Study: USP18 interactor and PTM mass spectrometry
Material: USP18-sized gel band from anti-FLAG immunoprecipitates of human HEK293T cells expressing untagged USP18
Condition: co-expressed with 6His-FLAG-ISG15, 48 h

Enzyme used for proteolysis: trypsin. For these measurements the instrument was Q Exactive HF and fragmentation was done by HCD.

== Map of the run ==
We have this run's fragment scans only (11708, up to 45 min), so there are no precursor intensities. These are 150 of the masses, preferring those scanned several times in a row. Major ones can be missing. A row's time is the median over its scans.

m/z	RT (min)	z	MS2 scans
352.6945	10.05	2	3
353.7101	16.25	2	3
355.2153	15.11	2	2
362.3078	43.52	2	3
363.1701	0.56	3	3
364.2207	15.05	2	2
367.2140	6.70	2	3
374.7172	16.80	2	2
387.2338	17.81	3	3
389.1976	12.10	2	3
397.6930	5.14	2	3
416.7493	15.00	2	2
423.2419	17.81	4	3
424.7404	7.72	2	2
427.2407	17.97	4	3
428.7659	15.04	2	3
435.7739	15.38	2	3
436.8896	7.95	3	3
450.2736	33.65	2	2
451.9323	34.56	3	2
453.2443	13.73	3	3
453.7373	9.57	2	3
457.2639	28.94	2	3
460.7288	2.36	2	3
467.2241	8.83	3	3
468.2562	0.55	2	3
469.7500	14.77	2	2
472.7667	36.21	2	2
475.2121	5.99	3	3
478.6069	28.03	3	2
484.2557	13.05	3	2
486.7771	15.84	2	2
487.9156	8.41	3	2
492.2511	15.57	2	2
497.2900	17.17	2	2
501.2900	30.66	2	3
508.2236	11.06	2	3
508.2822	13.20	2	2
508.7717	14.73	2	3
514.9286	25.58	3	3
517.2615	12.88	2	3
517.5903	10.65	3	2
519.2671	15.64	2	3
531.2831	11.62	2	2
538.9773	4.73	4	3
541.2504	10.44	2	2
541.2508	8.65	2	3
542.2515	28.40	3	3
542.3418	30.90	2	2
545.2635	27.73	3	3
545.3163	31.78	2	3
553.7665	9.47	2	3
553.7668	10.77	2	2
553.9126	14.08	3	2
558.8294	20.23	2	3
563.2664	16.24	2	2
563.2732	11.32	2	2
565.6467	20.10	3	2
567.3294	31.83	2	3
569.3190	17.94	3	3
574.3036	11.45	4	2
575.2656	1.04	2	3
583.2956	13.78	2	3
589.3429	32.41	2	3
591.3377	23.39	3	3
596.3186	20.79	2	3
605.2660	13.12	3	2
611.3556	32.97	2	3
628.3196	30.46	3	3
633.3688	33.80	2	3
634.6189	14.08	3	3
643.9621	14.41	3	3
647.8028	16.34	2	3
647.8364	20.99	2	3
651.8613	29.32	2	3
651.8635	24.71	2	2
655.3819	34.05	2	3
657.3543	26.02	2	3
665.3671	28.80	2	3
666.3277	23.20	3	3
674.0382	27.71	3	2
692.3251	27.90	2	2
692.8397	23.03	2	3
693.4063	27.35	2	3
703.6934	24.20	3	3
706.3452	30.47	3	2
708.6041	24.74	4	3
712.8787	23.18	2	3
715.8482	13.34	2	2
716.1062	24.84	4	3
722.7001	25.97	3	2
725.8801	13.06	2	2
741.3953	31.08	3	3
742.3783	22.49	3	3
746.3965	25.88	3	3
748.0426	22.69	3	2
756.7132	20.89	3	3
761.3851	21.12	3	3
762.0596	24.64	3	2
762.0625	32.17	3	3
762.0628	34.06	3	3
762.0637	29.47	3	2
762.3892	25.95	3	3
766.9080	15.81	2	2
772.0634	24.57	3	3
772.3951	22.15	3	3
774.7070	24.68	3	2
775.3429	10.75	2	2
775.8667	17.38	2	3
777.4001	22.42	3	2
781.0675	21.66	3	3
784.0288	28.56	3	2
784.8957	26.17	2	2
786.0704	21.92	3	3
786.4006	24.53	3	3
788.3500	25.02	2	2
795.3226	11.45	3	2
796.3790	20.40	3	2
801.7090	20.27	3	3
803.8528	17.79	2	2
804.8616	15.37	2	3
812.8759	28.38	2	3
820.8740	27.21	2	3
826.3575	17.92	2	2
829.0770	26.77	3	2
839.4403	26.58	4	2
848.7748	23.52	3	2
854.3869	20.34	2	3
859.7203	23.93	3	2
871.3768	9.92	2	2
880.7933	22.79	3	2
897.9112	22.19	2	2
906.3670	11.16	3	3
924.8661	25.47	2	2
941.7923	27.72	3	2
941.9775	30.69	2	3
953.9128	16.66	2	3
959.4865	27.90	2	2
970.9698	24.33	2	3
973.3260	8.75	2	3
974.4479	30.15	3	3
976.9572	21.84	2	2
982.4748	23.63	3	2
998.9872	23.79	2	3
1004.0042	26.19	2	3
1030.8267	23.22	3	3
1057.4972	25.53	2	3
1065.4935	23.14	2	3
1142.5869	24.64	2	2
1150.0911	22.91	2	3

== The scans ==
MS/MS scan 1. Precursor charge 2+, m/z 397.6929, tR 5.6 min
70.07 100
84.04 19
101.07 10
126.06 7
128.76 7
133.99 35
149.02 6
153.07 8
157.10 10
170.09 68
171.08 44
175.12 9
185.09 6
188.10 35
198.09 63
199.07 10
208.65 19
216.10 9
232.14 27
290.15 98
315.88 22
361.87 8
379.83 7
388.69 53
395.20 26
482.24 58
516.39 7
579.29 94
Rank 1: QSPSYGR
Certainty: 0.98
Peak assignments: imm(P) = 70.07; imm(Q-NH3) = 84.04; a1 = 101.07; int(SP-CO) = 157.10; y1 = 175.12; int(SP) = 185.09; a2 = 188.10; b2-H2O = 198.09; b2-NH3 = 199.07; b2 = 216.10; y2 = 232.14; y5++ = 290.15; p-H2O++ = 388.69; y3 = 395.20; y4 = 482.24; y5 = 579.29

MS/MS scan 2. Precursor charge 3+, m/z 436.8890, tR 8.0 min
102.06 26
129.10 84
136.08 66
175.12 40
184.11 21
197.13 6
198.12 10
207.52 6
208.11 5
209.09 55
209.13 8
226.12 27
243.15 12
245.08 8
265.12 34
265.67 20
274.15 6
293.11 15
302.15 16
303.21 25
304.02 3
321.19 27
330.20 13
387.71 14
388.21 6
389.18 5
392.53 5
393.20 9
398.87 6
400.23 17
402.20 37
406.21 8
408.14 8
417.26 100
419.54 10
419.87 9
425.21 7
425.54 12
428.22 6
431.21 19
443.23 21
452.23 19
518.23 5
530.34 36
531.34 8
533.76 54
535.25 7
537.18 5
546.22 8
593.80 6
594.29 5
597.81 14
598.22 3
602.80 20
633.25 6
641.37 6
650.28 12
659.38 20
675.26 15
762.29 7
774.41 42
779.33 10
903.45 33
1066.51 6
Rank 1: NKYEDEINKR
Certainty: 0.99
Peak assignments: imm(E) = 102.06; imm(Y) = 136.08; y1 = 175.12; y3++ = 209.13; b2-NH3 = 226.12; b2 = 243.15; int(ED) = 245.08; int(YE-CO) = 265.12; y4++ = 265.67; int(YE) = 293.11; y2 = 303.21; y5-H2O++ = 321.19; y5++ = 330.20; y6++ = 387.71; b3-NH3 = 389.18; y9+++ = 398.87; y3-NH3 = 400.23; b3 = 406.21; int(YED) = 408.14; y3 = 417.26; p-NH3+++ = 431.21; y7-H2O++ = 443.23; y7++ = 452.23; b4-NH3 = 518.23; y4 = 530.34; y8++ = 533.76; b4 = 535.25; int(YEDE) = 537.18; y9++ = 597.81; b5-NH3 = 633.25; y5-H2O = 641.37; b5 = 650.28; y5 = 659.38; b6-NH3 = 762.29; y6 = 774.41; b6 = 779.33; y7 = 903.45; y8 = 1066.51

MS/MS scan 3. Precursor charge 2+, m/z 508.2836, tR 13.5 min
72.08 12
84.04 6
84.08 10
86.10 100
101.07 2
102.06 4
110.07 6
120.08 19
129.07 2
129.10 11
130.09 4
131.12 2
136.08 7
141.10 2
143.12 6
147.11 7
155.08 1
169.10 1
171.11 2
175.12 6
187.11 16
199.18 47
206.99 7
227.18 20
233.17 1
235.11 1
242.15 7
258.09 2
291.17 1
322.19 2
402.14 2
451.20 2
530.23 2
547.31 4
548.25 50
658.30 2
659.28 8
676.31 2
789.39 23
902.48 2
Rank 1: IILQPC(+57.02)GSK
Certainty: 0.99
Peak assignments: imm(Q-NH3) = 84.04; imm(K-NH3) = 84.08; imm(L/I) = 86.10; imm(Q) = 101.07; y1-H2O = 129.10; y1-NH3 = 130.09; y1 = 147.11; a2 = 199.18; b2 = 227.18; int(LQ) = 242.15; int(PC(+57.02)) = 258.09; y3 = 291.17; int(PC(+57.02)GS) = 402.14; y4 = 451.20; y5 = 548.25; y6-H2O = 658.30; y6-NH3 = 659.28; y6 = 676.31; y7 = 789.39; y8 = 902.48

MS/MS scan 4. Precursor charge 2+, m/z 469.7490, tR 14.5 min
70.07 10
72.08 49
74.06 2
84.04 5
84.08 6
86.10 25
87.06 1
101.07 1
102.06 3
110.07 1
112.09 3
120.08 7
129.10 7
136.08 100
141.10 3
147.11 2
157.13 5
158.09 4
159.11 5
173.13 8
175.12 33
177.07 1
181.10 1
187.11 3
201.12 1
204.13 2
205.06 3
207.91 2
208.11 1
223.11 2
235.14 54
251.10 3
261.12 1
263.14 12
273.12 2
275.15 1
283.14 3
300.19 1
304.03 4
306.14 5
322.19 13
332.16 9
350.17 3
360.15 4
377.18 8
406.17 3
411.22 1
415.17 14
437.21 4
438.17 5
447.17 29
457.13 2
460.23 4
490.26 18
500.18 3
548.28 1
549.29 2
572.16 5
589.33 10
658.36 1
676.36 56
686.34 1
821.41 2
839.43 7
Rank 1: VYSVLSDR
Certainty: 0.99
Peak assignments: imm(V) = 72.08; imm(L/I) = 86.10; imm(R-NH3) = 112.09; imm(Y) = 136.08; y1-NH3 = 158.09; int(SV-CO) = 159.11; int(LS-CO) = 173.13; y1 = 175.12; int(SV) = 187.11; int(LS) = 201.12; int(YS-CO) = 223.11; a2 = 235.14; int(YS) = 251.10; b2 = 263.14; y2-NH3 = 273.12; int(SVL) = 300.19; b3-H2O = 332.16; b3 = 350.17; y3-NH3 = 360.15; y3 = 377.18; y7-H2O++ = 411.22; y4 = 490.26; y5 = 589.33; y6-H2O = 658.36; y6 = 676.36; y7-H2O = 821.41; y7 = 839.43

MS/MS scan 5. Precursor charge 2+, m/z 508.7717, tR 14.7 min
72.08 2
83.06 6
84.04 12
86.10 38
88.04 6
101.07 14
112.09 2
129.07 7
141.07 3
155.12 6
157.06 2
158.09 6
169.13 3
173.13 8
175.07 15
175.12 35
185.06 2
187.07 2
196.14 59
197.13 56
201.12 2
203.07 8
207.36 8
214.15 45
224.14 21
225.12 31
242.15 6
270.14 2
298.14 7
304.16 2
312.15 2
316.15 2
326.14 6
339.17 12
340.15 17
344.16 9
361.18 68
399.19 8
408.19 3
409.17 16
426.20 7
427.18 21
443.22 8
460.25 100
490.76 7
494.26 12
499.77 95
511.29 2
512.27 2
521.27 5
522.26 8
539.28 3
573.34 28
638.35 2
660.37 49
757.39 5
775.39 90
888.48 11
Rank 1: QLDSIVGER
Certainty: 0.99
Peak assignments: imm(V) = 72.08; imm(E-H2O) = 84.04; imm(L/I) = 86.10; imm(D) = 88.04; a1 = 101.07; imm(R-NH3) = 112.09; y1-NH3 = 158.09; int(SI-CO) = 173.13; int(DS-CO) = 175.07; y1 = 175.12; int(DS-H2O) = 185.06; int(GE) = 187.07; int(SI) = 201.12; int(DS) = 203.07; a2 = 214.15; b2-H2O = 224.14; b2-NH3 = 225.12; b2 = 242.15; int(LDS-H2O) = 298.14; y2 = 304.16; int(LDS) = 316.15; b3-H2O = 339.17; b3-NH3 = 340.15; y3-NH3 = 344.16; y3 = 361.18; b4-H2O = 426.20; b4-NH3 = 427.18; y4-NH3 = 443.22; y4 = 460.25; p-H2O++ = 499.77; b5-H2O = 539.28; y5 = 573.34; b6-H2O = 638.35; y6 = 660.37; y7-H2O = 757.39; y7 = 775.39; y8 = 888.48

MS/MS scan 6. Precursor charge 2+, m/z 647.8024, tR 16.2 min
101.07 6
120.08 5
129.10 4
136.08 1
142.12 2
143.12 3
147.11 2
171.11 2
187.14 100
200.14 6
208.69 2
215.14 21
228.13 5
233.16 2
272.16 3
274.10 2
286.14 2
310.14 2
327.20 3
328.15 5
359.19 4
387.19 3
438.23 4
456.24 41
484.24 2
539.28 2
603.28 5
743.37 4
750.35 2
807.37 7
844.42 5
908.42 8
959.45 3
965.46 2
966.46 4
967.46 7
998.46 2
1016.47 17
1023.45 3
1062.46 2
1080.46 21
Rank 1: TLGDTGFM(+15.99)PPDK
Certainty: 0.99
Peak assignments: imm(F) = 120.08; y1-H2O = 129.10; int(LG-CO) = 143.12; y1 = 147.11; int(LG) = 171.11; a2 = 187.14; b2 = 215.14; b3 = 272.16; int(GDT) = 274.10; int(LGD) = 286.14; int(PPD) = 310.14; y3 = 359.19; b4 = 387.19; y4-H2O = 438.23; y4 = 456.24; y5-CH4SO = 539.28; y5 = 603.28; y7-CH4SO = 743.37; y6 = 750.35; y7 = 807.37; y8-CH4SO = 844.42; y8 = 908.42; y9-CH4SO = 959.45; y10-CH4SO = 1016.47; y9 = 1023.45; y10-H2O = 1062.46; y10 = 1080.46

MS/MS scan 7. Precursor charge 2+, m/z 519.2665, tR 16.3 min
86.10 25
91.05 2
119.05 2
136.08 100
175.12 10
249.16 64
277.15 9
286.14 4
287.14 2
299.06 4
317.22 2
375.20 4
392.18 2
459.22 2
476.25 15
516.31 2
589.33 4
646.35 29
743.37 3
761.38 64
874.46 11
Rank 1: YLDGLTAER
Certainty: 0.99
Peak assignments: imm(L/I) = 86.10; imm(Y) = 136.08; y1 = 175.12; a2 = 249.16; b2 = 277.15; int(LDG) = 286.14; y2-NH3 = 287.14; y3 = 375.20; b3 = 392.18; y4-NH3 = 459.22; y4 = 476.25; y5 = 589.33; y6 = 646.35; y7-H2O = 743.37; y7 = 761.38; y8 = 874.46

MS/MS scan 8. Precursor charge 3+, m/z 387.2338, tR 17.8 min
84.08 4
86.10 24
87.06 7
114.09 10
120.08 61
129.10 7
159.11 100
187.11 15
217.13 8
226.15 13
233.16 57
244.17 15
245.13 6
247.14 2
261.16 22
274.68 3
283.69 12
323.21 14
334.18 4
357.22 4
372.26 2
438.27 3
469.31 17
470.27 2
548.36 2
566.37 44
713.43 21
Rank 1: SVFIFPPKPK
Certainty: 0.95
Peak assignments: imm(K-NH3) = 84.08; imm(L/I) = 86.10; imm(F) = 120.08; y1-H2O = 129.10; a2 = 159.11; b2 = 187.11; int(FP-CO) = 217.13; y2-H2O = 226.15; int(FI-CO) = 233.16; y2 = 244.17; int(FP) = 245.13; int(VF) = 247.14; int(FI) = 261.16; y5++ = 283.69; int(PPK) = 323.21; b3 = 334.18; y6++ = 357.22; y3 = 372.26; y4 = 469.31; y5 = 566.37; y6 = 713.43

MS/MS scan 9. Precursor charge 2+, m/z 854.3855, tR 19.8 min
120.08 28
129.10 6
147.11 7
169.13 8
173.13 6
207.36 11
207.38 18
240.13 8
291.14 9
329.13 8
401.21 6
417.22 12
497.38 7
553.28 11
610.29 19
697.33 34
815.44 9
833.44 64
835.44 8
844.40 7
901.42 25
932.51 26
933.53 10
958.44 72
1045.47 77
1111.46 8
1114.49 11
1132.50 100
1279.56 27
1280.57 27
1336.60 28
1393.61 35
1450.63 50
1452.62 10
Rank 1: GSLGGGFSSGGFSGGSFSR
Certainty: 0.99
Peak assignments: imm(F) = 120.08; b3-H2O = 240.13; y5 = 553.28; y6 = 610.29; y7 = 697.33; y8 = 844.40; y9 = 901.42; y10 = 958.44; y11 = 1045.47; y12-H2O = 1114.49; y12 = 1132.50; y13 = 1279.56; y13 M+1 = 1280.57; y14 = 1336.60; y15 = 1393.61; y16 = 1450.63

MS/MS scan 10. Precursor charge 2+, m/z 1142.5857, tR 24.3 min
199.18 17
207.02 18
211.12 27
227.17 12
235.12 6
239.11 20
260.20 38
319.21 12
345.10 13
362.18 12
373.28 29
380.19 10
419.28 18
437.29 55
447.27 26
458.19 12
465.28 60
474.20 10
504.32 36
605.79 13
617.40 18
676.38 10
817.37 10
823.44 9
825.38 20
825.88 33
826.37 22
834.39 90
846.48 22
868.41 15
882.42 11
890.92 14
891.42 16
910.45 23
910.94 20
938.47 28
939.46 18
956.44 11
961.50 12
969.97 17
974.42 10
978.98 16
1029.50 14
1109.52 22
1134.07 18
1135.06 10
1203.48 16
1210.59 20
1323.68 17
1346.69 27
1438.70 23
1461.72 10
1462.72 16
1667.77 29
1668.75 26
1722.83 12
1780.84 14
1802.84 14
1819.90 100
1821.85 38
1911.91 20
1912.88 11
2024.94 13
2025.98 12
Rank 1: IITHPNFN(+0.98)GNTLDNDIMLIK
Certainty: 0.99
Peak assignments: a2 = 199.18; int(TH-CO) = 211.12; b2 = 227.17; int(HP) = 235.12; int(TH) = 239.11; y2 = 260.20; int(DND) = 345.10; y3 = 373.28; a4 = 437.29; b4-H2O = 447.27; int(LDND) = 458.19; b4 = 465.28; int(PNFN(+0.98)) = 474.20; y4 = 504.32; b11++ = 605.79; y5 = 617.40; b6 = 676.38; b7 = 823.44; b15-H2O++ = 825.38; b15-NH3++ = 825.88; b15++ = 834.39; y7 = 846.48; b16-NH3++ = 882.42; b16++ = 890.92; b16++ M+1 = 891.42; y16++ = 910.45; b8 = 938.47; b17++ = 956.44; y8 = 961.50; y17-H2O++ = 969.97; y17++ = 978.98; y18++ = 1029.50; b10 = 1109.52; p-NH3++ = 1134.07; b11 = 1210.59; b12 = 1323.68; y12 = 1346.69; b13 = 1438.70; y13 = 1461.72; y13 M+1 = 1462.72; b15 = 1667.77; y15 = 1722.83; b16 = 1780.84; y16-NH3 = 1802.84; y16 = 1819.90; b17 = 1911.91; b18 = 2024.94

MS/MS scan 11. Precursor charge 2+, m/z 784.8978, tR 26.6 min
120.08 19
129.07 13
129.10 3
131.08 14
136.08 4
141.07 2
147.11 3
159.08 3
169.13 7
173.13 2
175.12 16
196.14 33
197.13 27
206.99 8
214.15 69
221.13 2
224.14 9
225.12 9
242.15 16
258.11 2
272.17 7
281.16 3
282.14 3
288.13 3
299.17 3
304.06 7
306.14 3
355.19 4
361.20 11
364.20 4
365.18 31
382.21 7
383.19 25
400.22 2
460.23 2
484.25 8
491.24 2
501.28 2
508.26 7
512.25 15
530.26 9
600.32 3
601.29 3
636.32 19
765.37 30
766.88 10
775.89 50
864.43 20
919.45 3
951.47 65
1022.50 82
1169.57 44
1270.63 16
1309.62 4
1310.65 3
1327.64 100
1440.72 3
Rank 1: QIGTFASVEQFWR
Certainty: 0.99
Peak assignments: imm(F) = 120.08; int(GT-CO) = 131.08; int(GT-H2O) = 141.07; int(GT) = 159.08; y1 = 175.12; a2 = 214.15; b2-H2O = 224.14; b2-NH3 = 225.12; b2 = 242.15; int(EQ) = 258.11; b3-H2O = 281.16; b3-NH3 = 282.14; int(GTF-H2O) = 288.13; b3 = 299.17; int(GTF) = 306.14; y2 = 361.20; b4-H2O = 382.21; b4-NH3 = 383.19; b4 = 400.22; y3-NH3 = 491.24; y3 = 508.26; b5-NH3 = 530.26; b6-H2O = 600.32; b6-NH3 = 601.29; y4 = 636.32; y5 = 765.37; p-H2O++ = 775.89; y6 = 864.43; y7 = 951.47; y8 = 1022.50; y9 = 1169.57; y10 = 1270.63; y11-H2O = 1309.62; y11 = 1327.64; y12 = 1440.72

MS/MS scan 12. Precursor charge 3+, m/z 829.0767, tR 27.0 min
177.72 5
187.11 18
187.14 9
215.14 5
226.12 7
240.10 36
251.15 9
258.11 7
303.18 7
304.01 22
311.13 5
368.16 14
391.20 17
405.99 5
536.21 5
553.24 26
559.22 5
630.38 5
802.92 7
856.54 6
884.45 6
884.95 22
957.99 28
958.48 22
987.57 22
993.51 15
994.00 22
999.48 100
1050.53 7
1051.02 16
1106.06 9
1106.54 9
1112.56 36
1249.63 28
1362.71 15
Rank 1: EQQNAFYEILHLPNLNEEQR
Certainty: 0.99
Peak assignments: b2-H2O = 240.10; int(LH) = 251.15; b2 = 258.11; y2 = 303.18; b3-H2O = 368.16; b5-H2O = 553.24; y13++ = 802.92; y14++ = 884.45; y15++ = 957.99; y16++ = 993.51; y16++ M+1 = 994.00; y8 = 999.48; y17++ = 1050.53; y18-NH3++ = 1106.06; y9 = 1112.56; y10 = 1249.63; y11 = 1362.71

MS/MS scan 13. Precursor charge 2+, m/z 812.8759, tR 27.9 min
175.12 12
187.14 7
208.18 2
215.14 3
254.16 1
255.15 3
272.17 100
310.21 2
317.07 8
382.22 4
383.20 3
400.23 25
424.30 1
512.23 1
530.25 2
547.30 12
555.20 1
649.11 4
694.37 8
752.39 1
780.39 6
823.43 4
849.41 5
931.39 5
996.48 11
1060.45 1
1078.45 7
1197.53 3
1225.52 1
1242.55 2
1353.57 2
Rank 1: TLEDALHC(+47.98)FFQPR
Certainty: 0.90
Peak assignments: y1 = 175.12; a2 = 187.14; b2 = 215.14; y2-H2O = 254.16; y2-NH3 = 255.15; y2 = 272.17; y3-H2O = 382.22; y3-NH3 = 383.20; y3 = 400.23; b5-H2O = 512.23; y4 = 547.30; y5 = 694.37; a7 = 752.39; b7 = 780.39; b8 = 931.39; b9-H2O = 1060.45; b9 = 1078.45; a10 = 1197.53; b10 = 1225.52; b11 = 1353.57

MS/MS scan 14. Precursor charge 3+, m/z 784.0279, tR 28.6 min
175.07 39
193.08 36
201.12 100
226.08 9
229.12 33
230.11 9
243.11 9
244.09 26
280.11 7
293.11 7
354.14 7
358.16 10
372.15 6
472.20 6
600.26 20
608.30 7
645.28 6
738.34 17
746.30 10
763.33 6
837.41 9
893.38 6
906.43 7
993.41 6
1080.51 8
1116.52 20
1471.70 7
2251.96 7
Rank 1: DIENQYETQITQIEHEVSSS
Certainty: 0.99
Peak assignments: y2-H2O = 175.07; y2 = 193.08; a2 = 201.12; int(EN-H2O) = 226.08; b2 = 229.12; int(TQ) = 230.11; int(NQ) = 243.11; int(EN) = 244.09; y3 = 280.11; int(YE) = 293.11; int(ENQ-H2O) = 354.14; b3 = 358.16; int(ENQ) = 372.15; b4 = 472.20; b5 = 600.26; y6 = 645.28; b6-NH3 = 746.30; b6 = 763.33; b8 = 993.41; y10 = 1116.52

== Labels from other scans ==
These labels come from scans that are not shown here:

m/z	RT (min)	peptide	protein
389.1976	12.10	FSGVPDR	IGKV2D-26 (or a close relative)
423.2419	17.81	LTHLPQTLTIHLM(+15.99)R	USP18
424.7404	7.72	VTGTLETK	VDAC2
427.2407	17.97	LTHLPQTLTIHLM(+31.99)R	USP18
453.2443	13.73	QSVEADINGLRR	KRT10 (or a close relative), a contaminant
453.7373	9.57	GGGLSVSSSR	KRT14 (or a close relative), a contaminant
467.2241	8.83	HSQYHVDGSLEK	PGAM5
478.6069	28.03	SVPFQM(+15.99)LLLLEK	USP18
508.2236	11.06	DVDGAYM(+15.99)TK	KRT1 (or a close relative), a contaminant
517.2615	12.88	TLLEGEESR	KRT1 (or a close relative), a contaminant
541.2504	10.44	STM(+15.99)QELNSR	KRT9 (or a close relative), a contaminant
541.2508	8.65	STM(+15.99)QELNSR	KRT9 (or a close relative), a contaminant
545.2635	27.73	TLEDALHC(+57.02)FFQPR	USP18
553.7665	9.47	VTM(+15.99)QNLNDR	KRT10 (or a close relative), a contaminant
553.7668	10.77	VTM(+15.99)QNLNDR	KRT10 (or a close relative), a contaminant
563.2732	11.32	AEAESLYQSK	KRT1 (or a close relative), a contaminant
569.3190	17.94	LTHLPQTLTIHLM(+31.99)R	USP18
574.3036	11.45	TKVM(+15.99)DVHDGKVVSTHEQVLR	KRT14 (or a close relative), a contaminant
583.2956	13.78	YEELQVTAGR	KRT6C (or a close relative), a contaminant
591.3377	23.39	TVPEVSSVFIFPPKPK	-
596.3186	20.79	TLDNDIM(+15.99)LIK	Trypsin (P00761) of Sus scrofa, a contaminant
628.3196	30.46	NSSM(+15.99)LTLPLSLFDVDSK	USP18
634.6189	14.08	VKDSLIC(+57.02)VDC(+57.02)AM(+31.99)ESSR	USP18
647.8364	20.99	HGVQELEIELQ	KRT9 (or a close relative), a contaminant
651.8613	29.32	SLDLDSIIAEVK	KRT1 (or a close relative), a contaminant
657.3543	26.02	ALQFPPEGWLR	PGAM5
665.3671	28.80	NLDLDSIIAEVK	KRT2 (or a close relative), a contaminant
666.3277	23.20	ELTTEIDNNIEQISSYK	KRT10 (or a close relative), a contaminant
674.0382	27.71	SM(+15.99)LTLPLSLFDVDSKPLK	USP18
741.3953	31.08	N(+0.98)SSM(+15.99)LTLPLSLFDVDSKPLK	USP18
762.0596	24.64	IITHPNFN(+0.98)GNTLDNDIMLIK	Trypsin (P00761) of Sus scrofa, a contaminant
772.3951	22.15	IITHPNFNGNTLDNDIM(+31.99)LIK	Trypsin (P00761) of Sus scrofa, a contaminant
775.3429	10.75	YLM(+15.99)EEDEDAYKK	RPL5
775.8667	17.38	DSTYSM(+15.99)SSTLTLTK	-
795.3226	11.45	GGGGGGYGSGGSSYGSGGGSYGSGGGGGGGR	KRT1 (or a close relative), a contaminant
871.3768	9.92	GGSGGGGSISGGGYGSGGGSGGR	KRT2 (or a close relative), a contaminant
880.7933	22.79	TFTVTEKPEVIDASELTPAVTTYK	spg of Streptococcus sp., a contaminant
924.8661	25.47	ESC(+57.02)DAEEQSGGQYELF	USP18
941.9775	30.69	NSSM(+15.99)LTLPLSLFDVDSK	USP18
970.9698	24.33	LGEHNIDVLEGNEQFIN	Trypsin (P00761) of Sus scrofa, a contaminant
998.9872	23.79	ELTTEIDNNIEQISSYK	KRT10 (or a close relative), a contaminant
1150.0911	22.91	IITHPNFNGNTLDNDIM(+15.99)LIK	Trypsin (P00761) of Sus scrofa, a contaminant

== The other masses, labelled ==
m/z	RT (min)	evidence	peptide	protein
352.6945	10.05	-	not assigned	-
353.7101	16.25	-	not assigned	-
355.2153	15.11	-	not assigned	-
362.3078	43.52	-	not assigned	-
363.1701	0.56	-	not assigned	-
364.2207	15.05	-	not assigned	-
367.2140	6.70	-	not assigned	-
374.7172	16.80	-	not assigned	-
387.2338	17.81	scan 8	SVFIFPPKPK	-
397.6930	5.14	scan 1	QSPSYGR	HRNR, a contaminant
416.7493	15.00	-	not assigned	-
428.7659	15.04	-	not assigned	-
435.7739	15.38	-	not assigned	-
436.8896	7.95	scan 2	NKYEDEINKR	KRT1 (or a close relative), a contaminant
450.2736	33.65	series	likely an ethoxylated polymer, one of a series with steps of C2H4O	-
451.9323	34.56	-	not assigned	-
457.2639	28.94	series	likely an ethoxylated polymer, one of a series with steps of C2H4O	-
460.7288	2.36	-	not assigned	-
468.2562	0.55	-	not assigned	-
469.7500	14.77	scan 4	VYSVLSDR	DNAJC9
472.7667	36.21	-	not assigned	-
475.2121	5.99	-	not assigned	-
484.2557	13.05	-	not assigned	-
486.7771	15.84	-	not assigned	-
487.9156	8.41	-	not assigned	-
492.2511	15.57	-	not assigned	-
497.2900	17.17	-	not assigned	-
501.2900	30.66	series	likely an ethoxylated polymer, one of a series with steps of C2H4O	-
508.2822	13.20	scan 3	IILQPC(+57.02)GSK	CDSN, a contaminant
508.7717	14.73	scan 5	QLDSIVGER	KRT6C (or a close relative), a contaminant
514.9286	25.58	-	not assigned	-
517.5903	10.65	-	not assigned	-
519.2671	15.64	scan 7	YLDGLTAER	KRT2 (or a close relative), a contaminant
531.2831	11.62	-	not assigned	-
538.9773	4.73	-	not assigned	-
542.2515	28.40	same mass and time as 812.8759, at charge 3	TLEDALHC(+47.98)FFQPR	USP18
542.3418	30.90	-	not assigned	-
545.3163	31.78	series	likely an ethoxylated polymer, one of a series with steps of C2H4O	-
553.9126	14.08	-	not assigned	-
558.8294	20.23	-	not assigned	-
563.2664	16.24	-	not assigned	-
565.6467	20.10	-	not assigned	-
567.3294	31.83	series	likely an ethoxylated polymer, one of a series with steps of C2H4O	-
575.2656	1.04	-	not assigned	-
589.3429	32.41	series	likely an ethoxylated polymer, one of a series with steps of C2H4O	-
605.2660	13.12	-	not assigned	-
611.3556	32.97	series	likely an ethoxylated polymer, one of a series with steps of C2H4O	-
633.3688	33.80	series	likely an ethoxylated polymer, one of a series with steps of C2H4O	-
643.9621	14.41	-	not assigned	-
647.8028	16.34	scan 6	TLGDTGFM(+15.99)PPDK	PGAM5
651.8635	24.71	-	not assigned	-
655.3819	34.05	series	likely an ethoxylated polymer, one of a series with steps of C2H4O	-
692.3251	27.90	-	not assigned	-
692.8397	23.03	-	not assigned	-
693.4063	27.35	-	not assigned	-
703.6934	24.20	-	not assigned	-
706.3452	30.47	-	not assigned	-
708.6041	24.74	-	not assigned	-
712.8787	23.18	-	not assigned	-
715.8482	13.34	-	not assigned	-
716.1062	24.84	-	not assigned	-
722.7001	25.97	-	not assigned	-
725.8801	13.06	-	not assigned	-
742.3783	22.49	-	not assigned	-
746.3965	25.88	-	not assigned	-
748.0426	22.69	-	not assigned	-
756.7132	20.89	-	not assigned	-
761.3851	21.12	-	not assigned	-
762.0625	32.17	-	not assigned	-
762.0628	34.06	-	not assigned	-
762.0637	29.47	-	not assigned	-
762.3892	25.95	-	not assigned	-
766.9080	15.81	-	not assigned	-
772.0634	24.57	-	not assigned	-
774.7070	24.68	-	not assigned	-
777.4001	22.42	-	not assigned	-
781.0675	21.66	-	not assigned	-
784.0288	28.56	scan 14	DIENQYETQITQIEHEVSSS	KRT9 (or a close relative), a contaminant
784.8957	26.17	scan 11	QIGTFASVEQFWR	EIF4E2
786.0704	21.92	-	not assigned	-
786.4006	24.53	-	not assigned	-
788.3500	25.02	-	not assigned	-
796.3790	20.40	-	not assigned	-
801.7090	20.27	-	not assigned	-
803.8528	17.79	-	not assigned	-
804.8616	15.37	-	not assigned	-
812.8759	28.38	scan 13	TLEDALHC(+47.98)FFQPR	USP18
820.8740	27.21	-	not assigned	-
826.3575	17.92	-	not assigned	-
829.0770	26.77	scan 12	EQQNAFYEILHLPNLNEEQR	spa of Staphylococcus aureus, a contaminant
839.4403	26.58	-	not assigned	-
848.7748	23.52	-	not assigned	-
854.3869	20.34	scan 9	GSLGGGFSSGGFSGGSFSR	KRT10 (or a close relative), a contaminant
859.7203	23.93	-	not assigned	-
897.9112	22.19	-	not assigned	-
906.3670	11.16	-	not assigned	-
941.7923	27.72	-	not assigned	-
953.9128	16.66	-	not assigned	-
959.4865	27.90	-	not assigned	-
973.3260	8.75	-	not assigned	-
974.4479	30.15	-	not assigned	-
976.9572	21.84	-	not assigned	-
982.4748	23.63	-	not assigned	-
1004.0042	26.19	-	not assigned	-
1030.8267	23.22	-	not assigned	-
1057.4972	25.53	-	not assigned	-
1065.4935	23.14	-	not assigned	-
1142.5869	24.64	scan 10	IITHPNFN(+0.98)GNTLDNDIMLIK	Trypsin (P00761) of Sus scrofa, a contaminant

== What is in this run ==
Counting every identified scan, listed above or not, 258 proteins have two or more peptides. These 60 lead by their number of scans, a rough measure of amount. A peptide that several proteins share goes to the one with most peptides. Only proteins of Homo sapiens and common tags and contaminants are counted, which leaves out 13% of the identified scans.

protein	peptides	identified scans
Keratin, type II cytoskeletal 1 (KRT1, P04264), a common contaminant	135	232
Ubl carboxyl-terminal hydrolase 18 (USP18, Q9UMW8)	99	228
Keratin, type I cytoskeletal 9 (KRT9, P35527), a common contaminant	101	183
Trypsin (P00761, Sus scrofa), a common contaminant	33	150
Keratin, type I cytoskeletal 10 (KRT10, P13645), a common contaminant	74	133
Keratin, type I cytoskeletal 14 (KRT14, P02533), a common contaminant	68	112
Keratin, type II cytoskeletal 2 epidermal (KRT2, P35908), a common contaminant	62	87
Desmoplakin (DSP, P15924)	64	68
Keratin, type II cytoskeletal 6C (KRT6C, P48668) (or a close relative), a common contaminant	47	64
Keratin, type I cytoskeletal 16 (KRT16, P08779), a common contaminant	34	55
Replication protein A 32 kDa subunit (RPA2, P15927)	21	48
Keratin, type II cytoskeletal 5 (KRT5, P13647), a common contaminant	29	41
Serine/threonine-protein phosphatase PGAM5, mitochondrial (PGAM5, Q96HS1)	21	38
Hornerin (HRNR, Q86YZ3), a common contaminant	20	33
Heterogeneous nuclear ribonucleoprotein A1 (HNRNPA1, P09651)	17	30
Small ribosomal subunit protein uS3 (RPS3, P23396)	20	23
Desmoglein-1 (DSG1, Q02413), a common contaminant	20	22
Albumin (ALB, P02769, Bos taurus), a common contaminant	20	21
Small ribosomal subunit protein eS1 (RPS3A, P61247)	14	21
Junction plakoglobin (JUP, P14923)	18	19
Keratin, type I cytoskeletal 17 (KRT17, Q04695), a common contaminant	16	19
Small ribosomal subunit protein RACK1 (RACK1, P63244)	15	18
Eukaryotic translation initiation factor 4E type 2 (EIF4E2, O60573)	11	18
Large ribosomal subunit protein uL18 (RPL5, P46777)	12	17
Phosphatidylserine decarboxylase proenzyme, mitochondrial (PISD, Q9UG56)	12	17
Leucine-rich repeat-containing protein 59 (LRRC59, Q96AG4)	13	16
THO complex subunit 4 (ALYREF, Q86V81)	10	16
ADP/ATP translocase 2 (SLC25A5, P05141)	15	15
Histone H1.3 (H1-3, P16402)	10	15
Quinone oxidoreductase PIG3 (TP53I3, Q53FA7)	13	14
Heterogeneous nuclear ribonucleoproteins A2/B1 (HNRNPA2B1, P22626)	11	14
Bifunctional methylenetetrahydrofolate dehydrogenase/cyclohydrolase, mitochondrial (MTHFD2, P13995)	13	13
Solute carrier family 25 member 3 (SLC25A3, Q00325)	12	13
Serine/arginine-rich splicing factor 1 (SRSF1, Q07955)	11	13
Ubiquitin-associated domain-containing protein 2 (UBAC2, Q8NBM4)	9	13
Vimentin (VIM, P08670)	12	12
Prohibitin-2 (PHB2, Q99623)	11	12
NADH dehydrogenase [ubiquinone] 1 alpha subcomplex subunit 9, mitochondrial (NDUFA9, Q16795)	11	12
Emerin (EMD, P50402)	10	12
Very-long-chain (3R)-3-hydroxyacyl-CoA dehydratase 3 (HACD3, Q9P035)	10	12
Large ribosomal subunit protein uL10 (RPLP0, P05388)	10	12
Protein PIMREG (PIMREG, Q9BSJ6)	10	12
Small ribosomal subunit protein uS5 (RPS2, P15880)	10	12
ELAV-like protein 1 (ELAVL1, Q15717)	9	12
2,4-dienoyl-CoA reductase [(3E)-enoyl-CoA-producing], mitochondrial (DECR1, Q16698)	11	11
SERPINE1 mRNA-binding protein 1 (SERBP1, Q8NC51)	11	11
Peroxisomal trans-2-enoyl-CoA reductase (PECR, Q9BY49)	10	11
Elongation factor 1-alpha 1 (EEF1A1, P68104) (or a close relative)	9	11
Dehydrogenase/reductase SDR family member 4 (DHRS4, Q9BTZ2)	9	11
Oxygen-dependent coproporphyrinogen-III oxidase, mitochondrial (CPOX, P36551)	8	11
Acylglycerol kinase, mitochondrial (AGK, Q53H12)	8	11
Protein arginine N-methyltransferase 1 (PRMT1, Q99873)	10	10
Large ribosomal subunit protein eL6 (RPL6, Q02878)	10	10
Homeobox protein Hox-B6 (HOXB6, P17509)	9	10
Delta(3,5)-Delta(2,4)-dienoyl-CoA isomerase, mitochondrial (ECH1, Q13011)	9	10
18S rRNA (guanine-N(7))-methyltransferase (BUD23, O43709)	7	10
Actin, cytoplasmic 2 (ACTG1, P63261) (or a close relative)	9	9
Keratin, type II cytoskeletal 78 (KRT78, Q8N1N4), a common contaminant	9	9
Glyceraldehyde-3-phosphate dehydrogenase (GAPDH, P04406)	9	9
Replication protein A 70 kDa DNA-binding subunit (RPA1, P27694)	9	9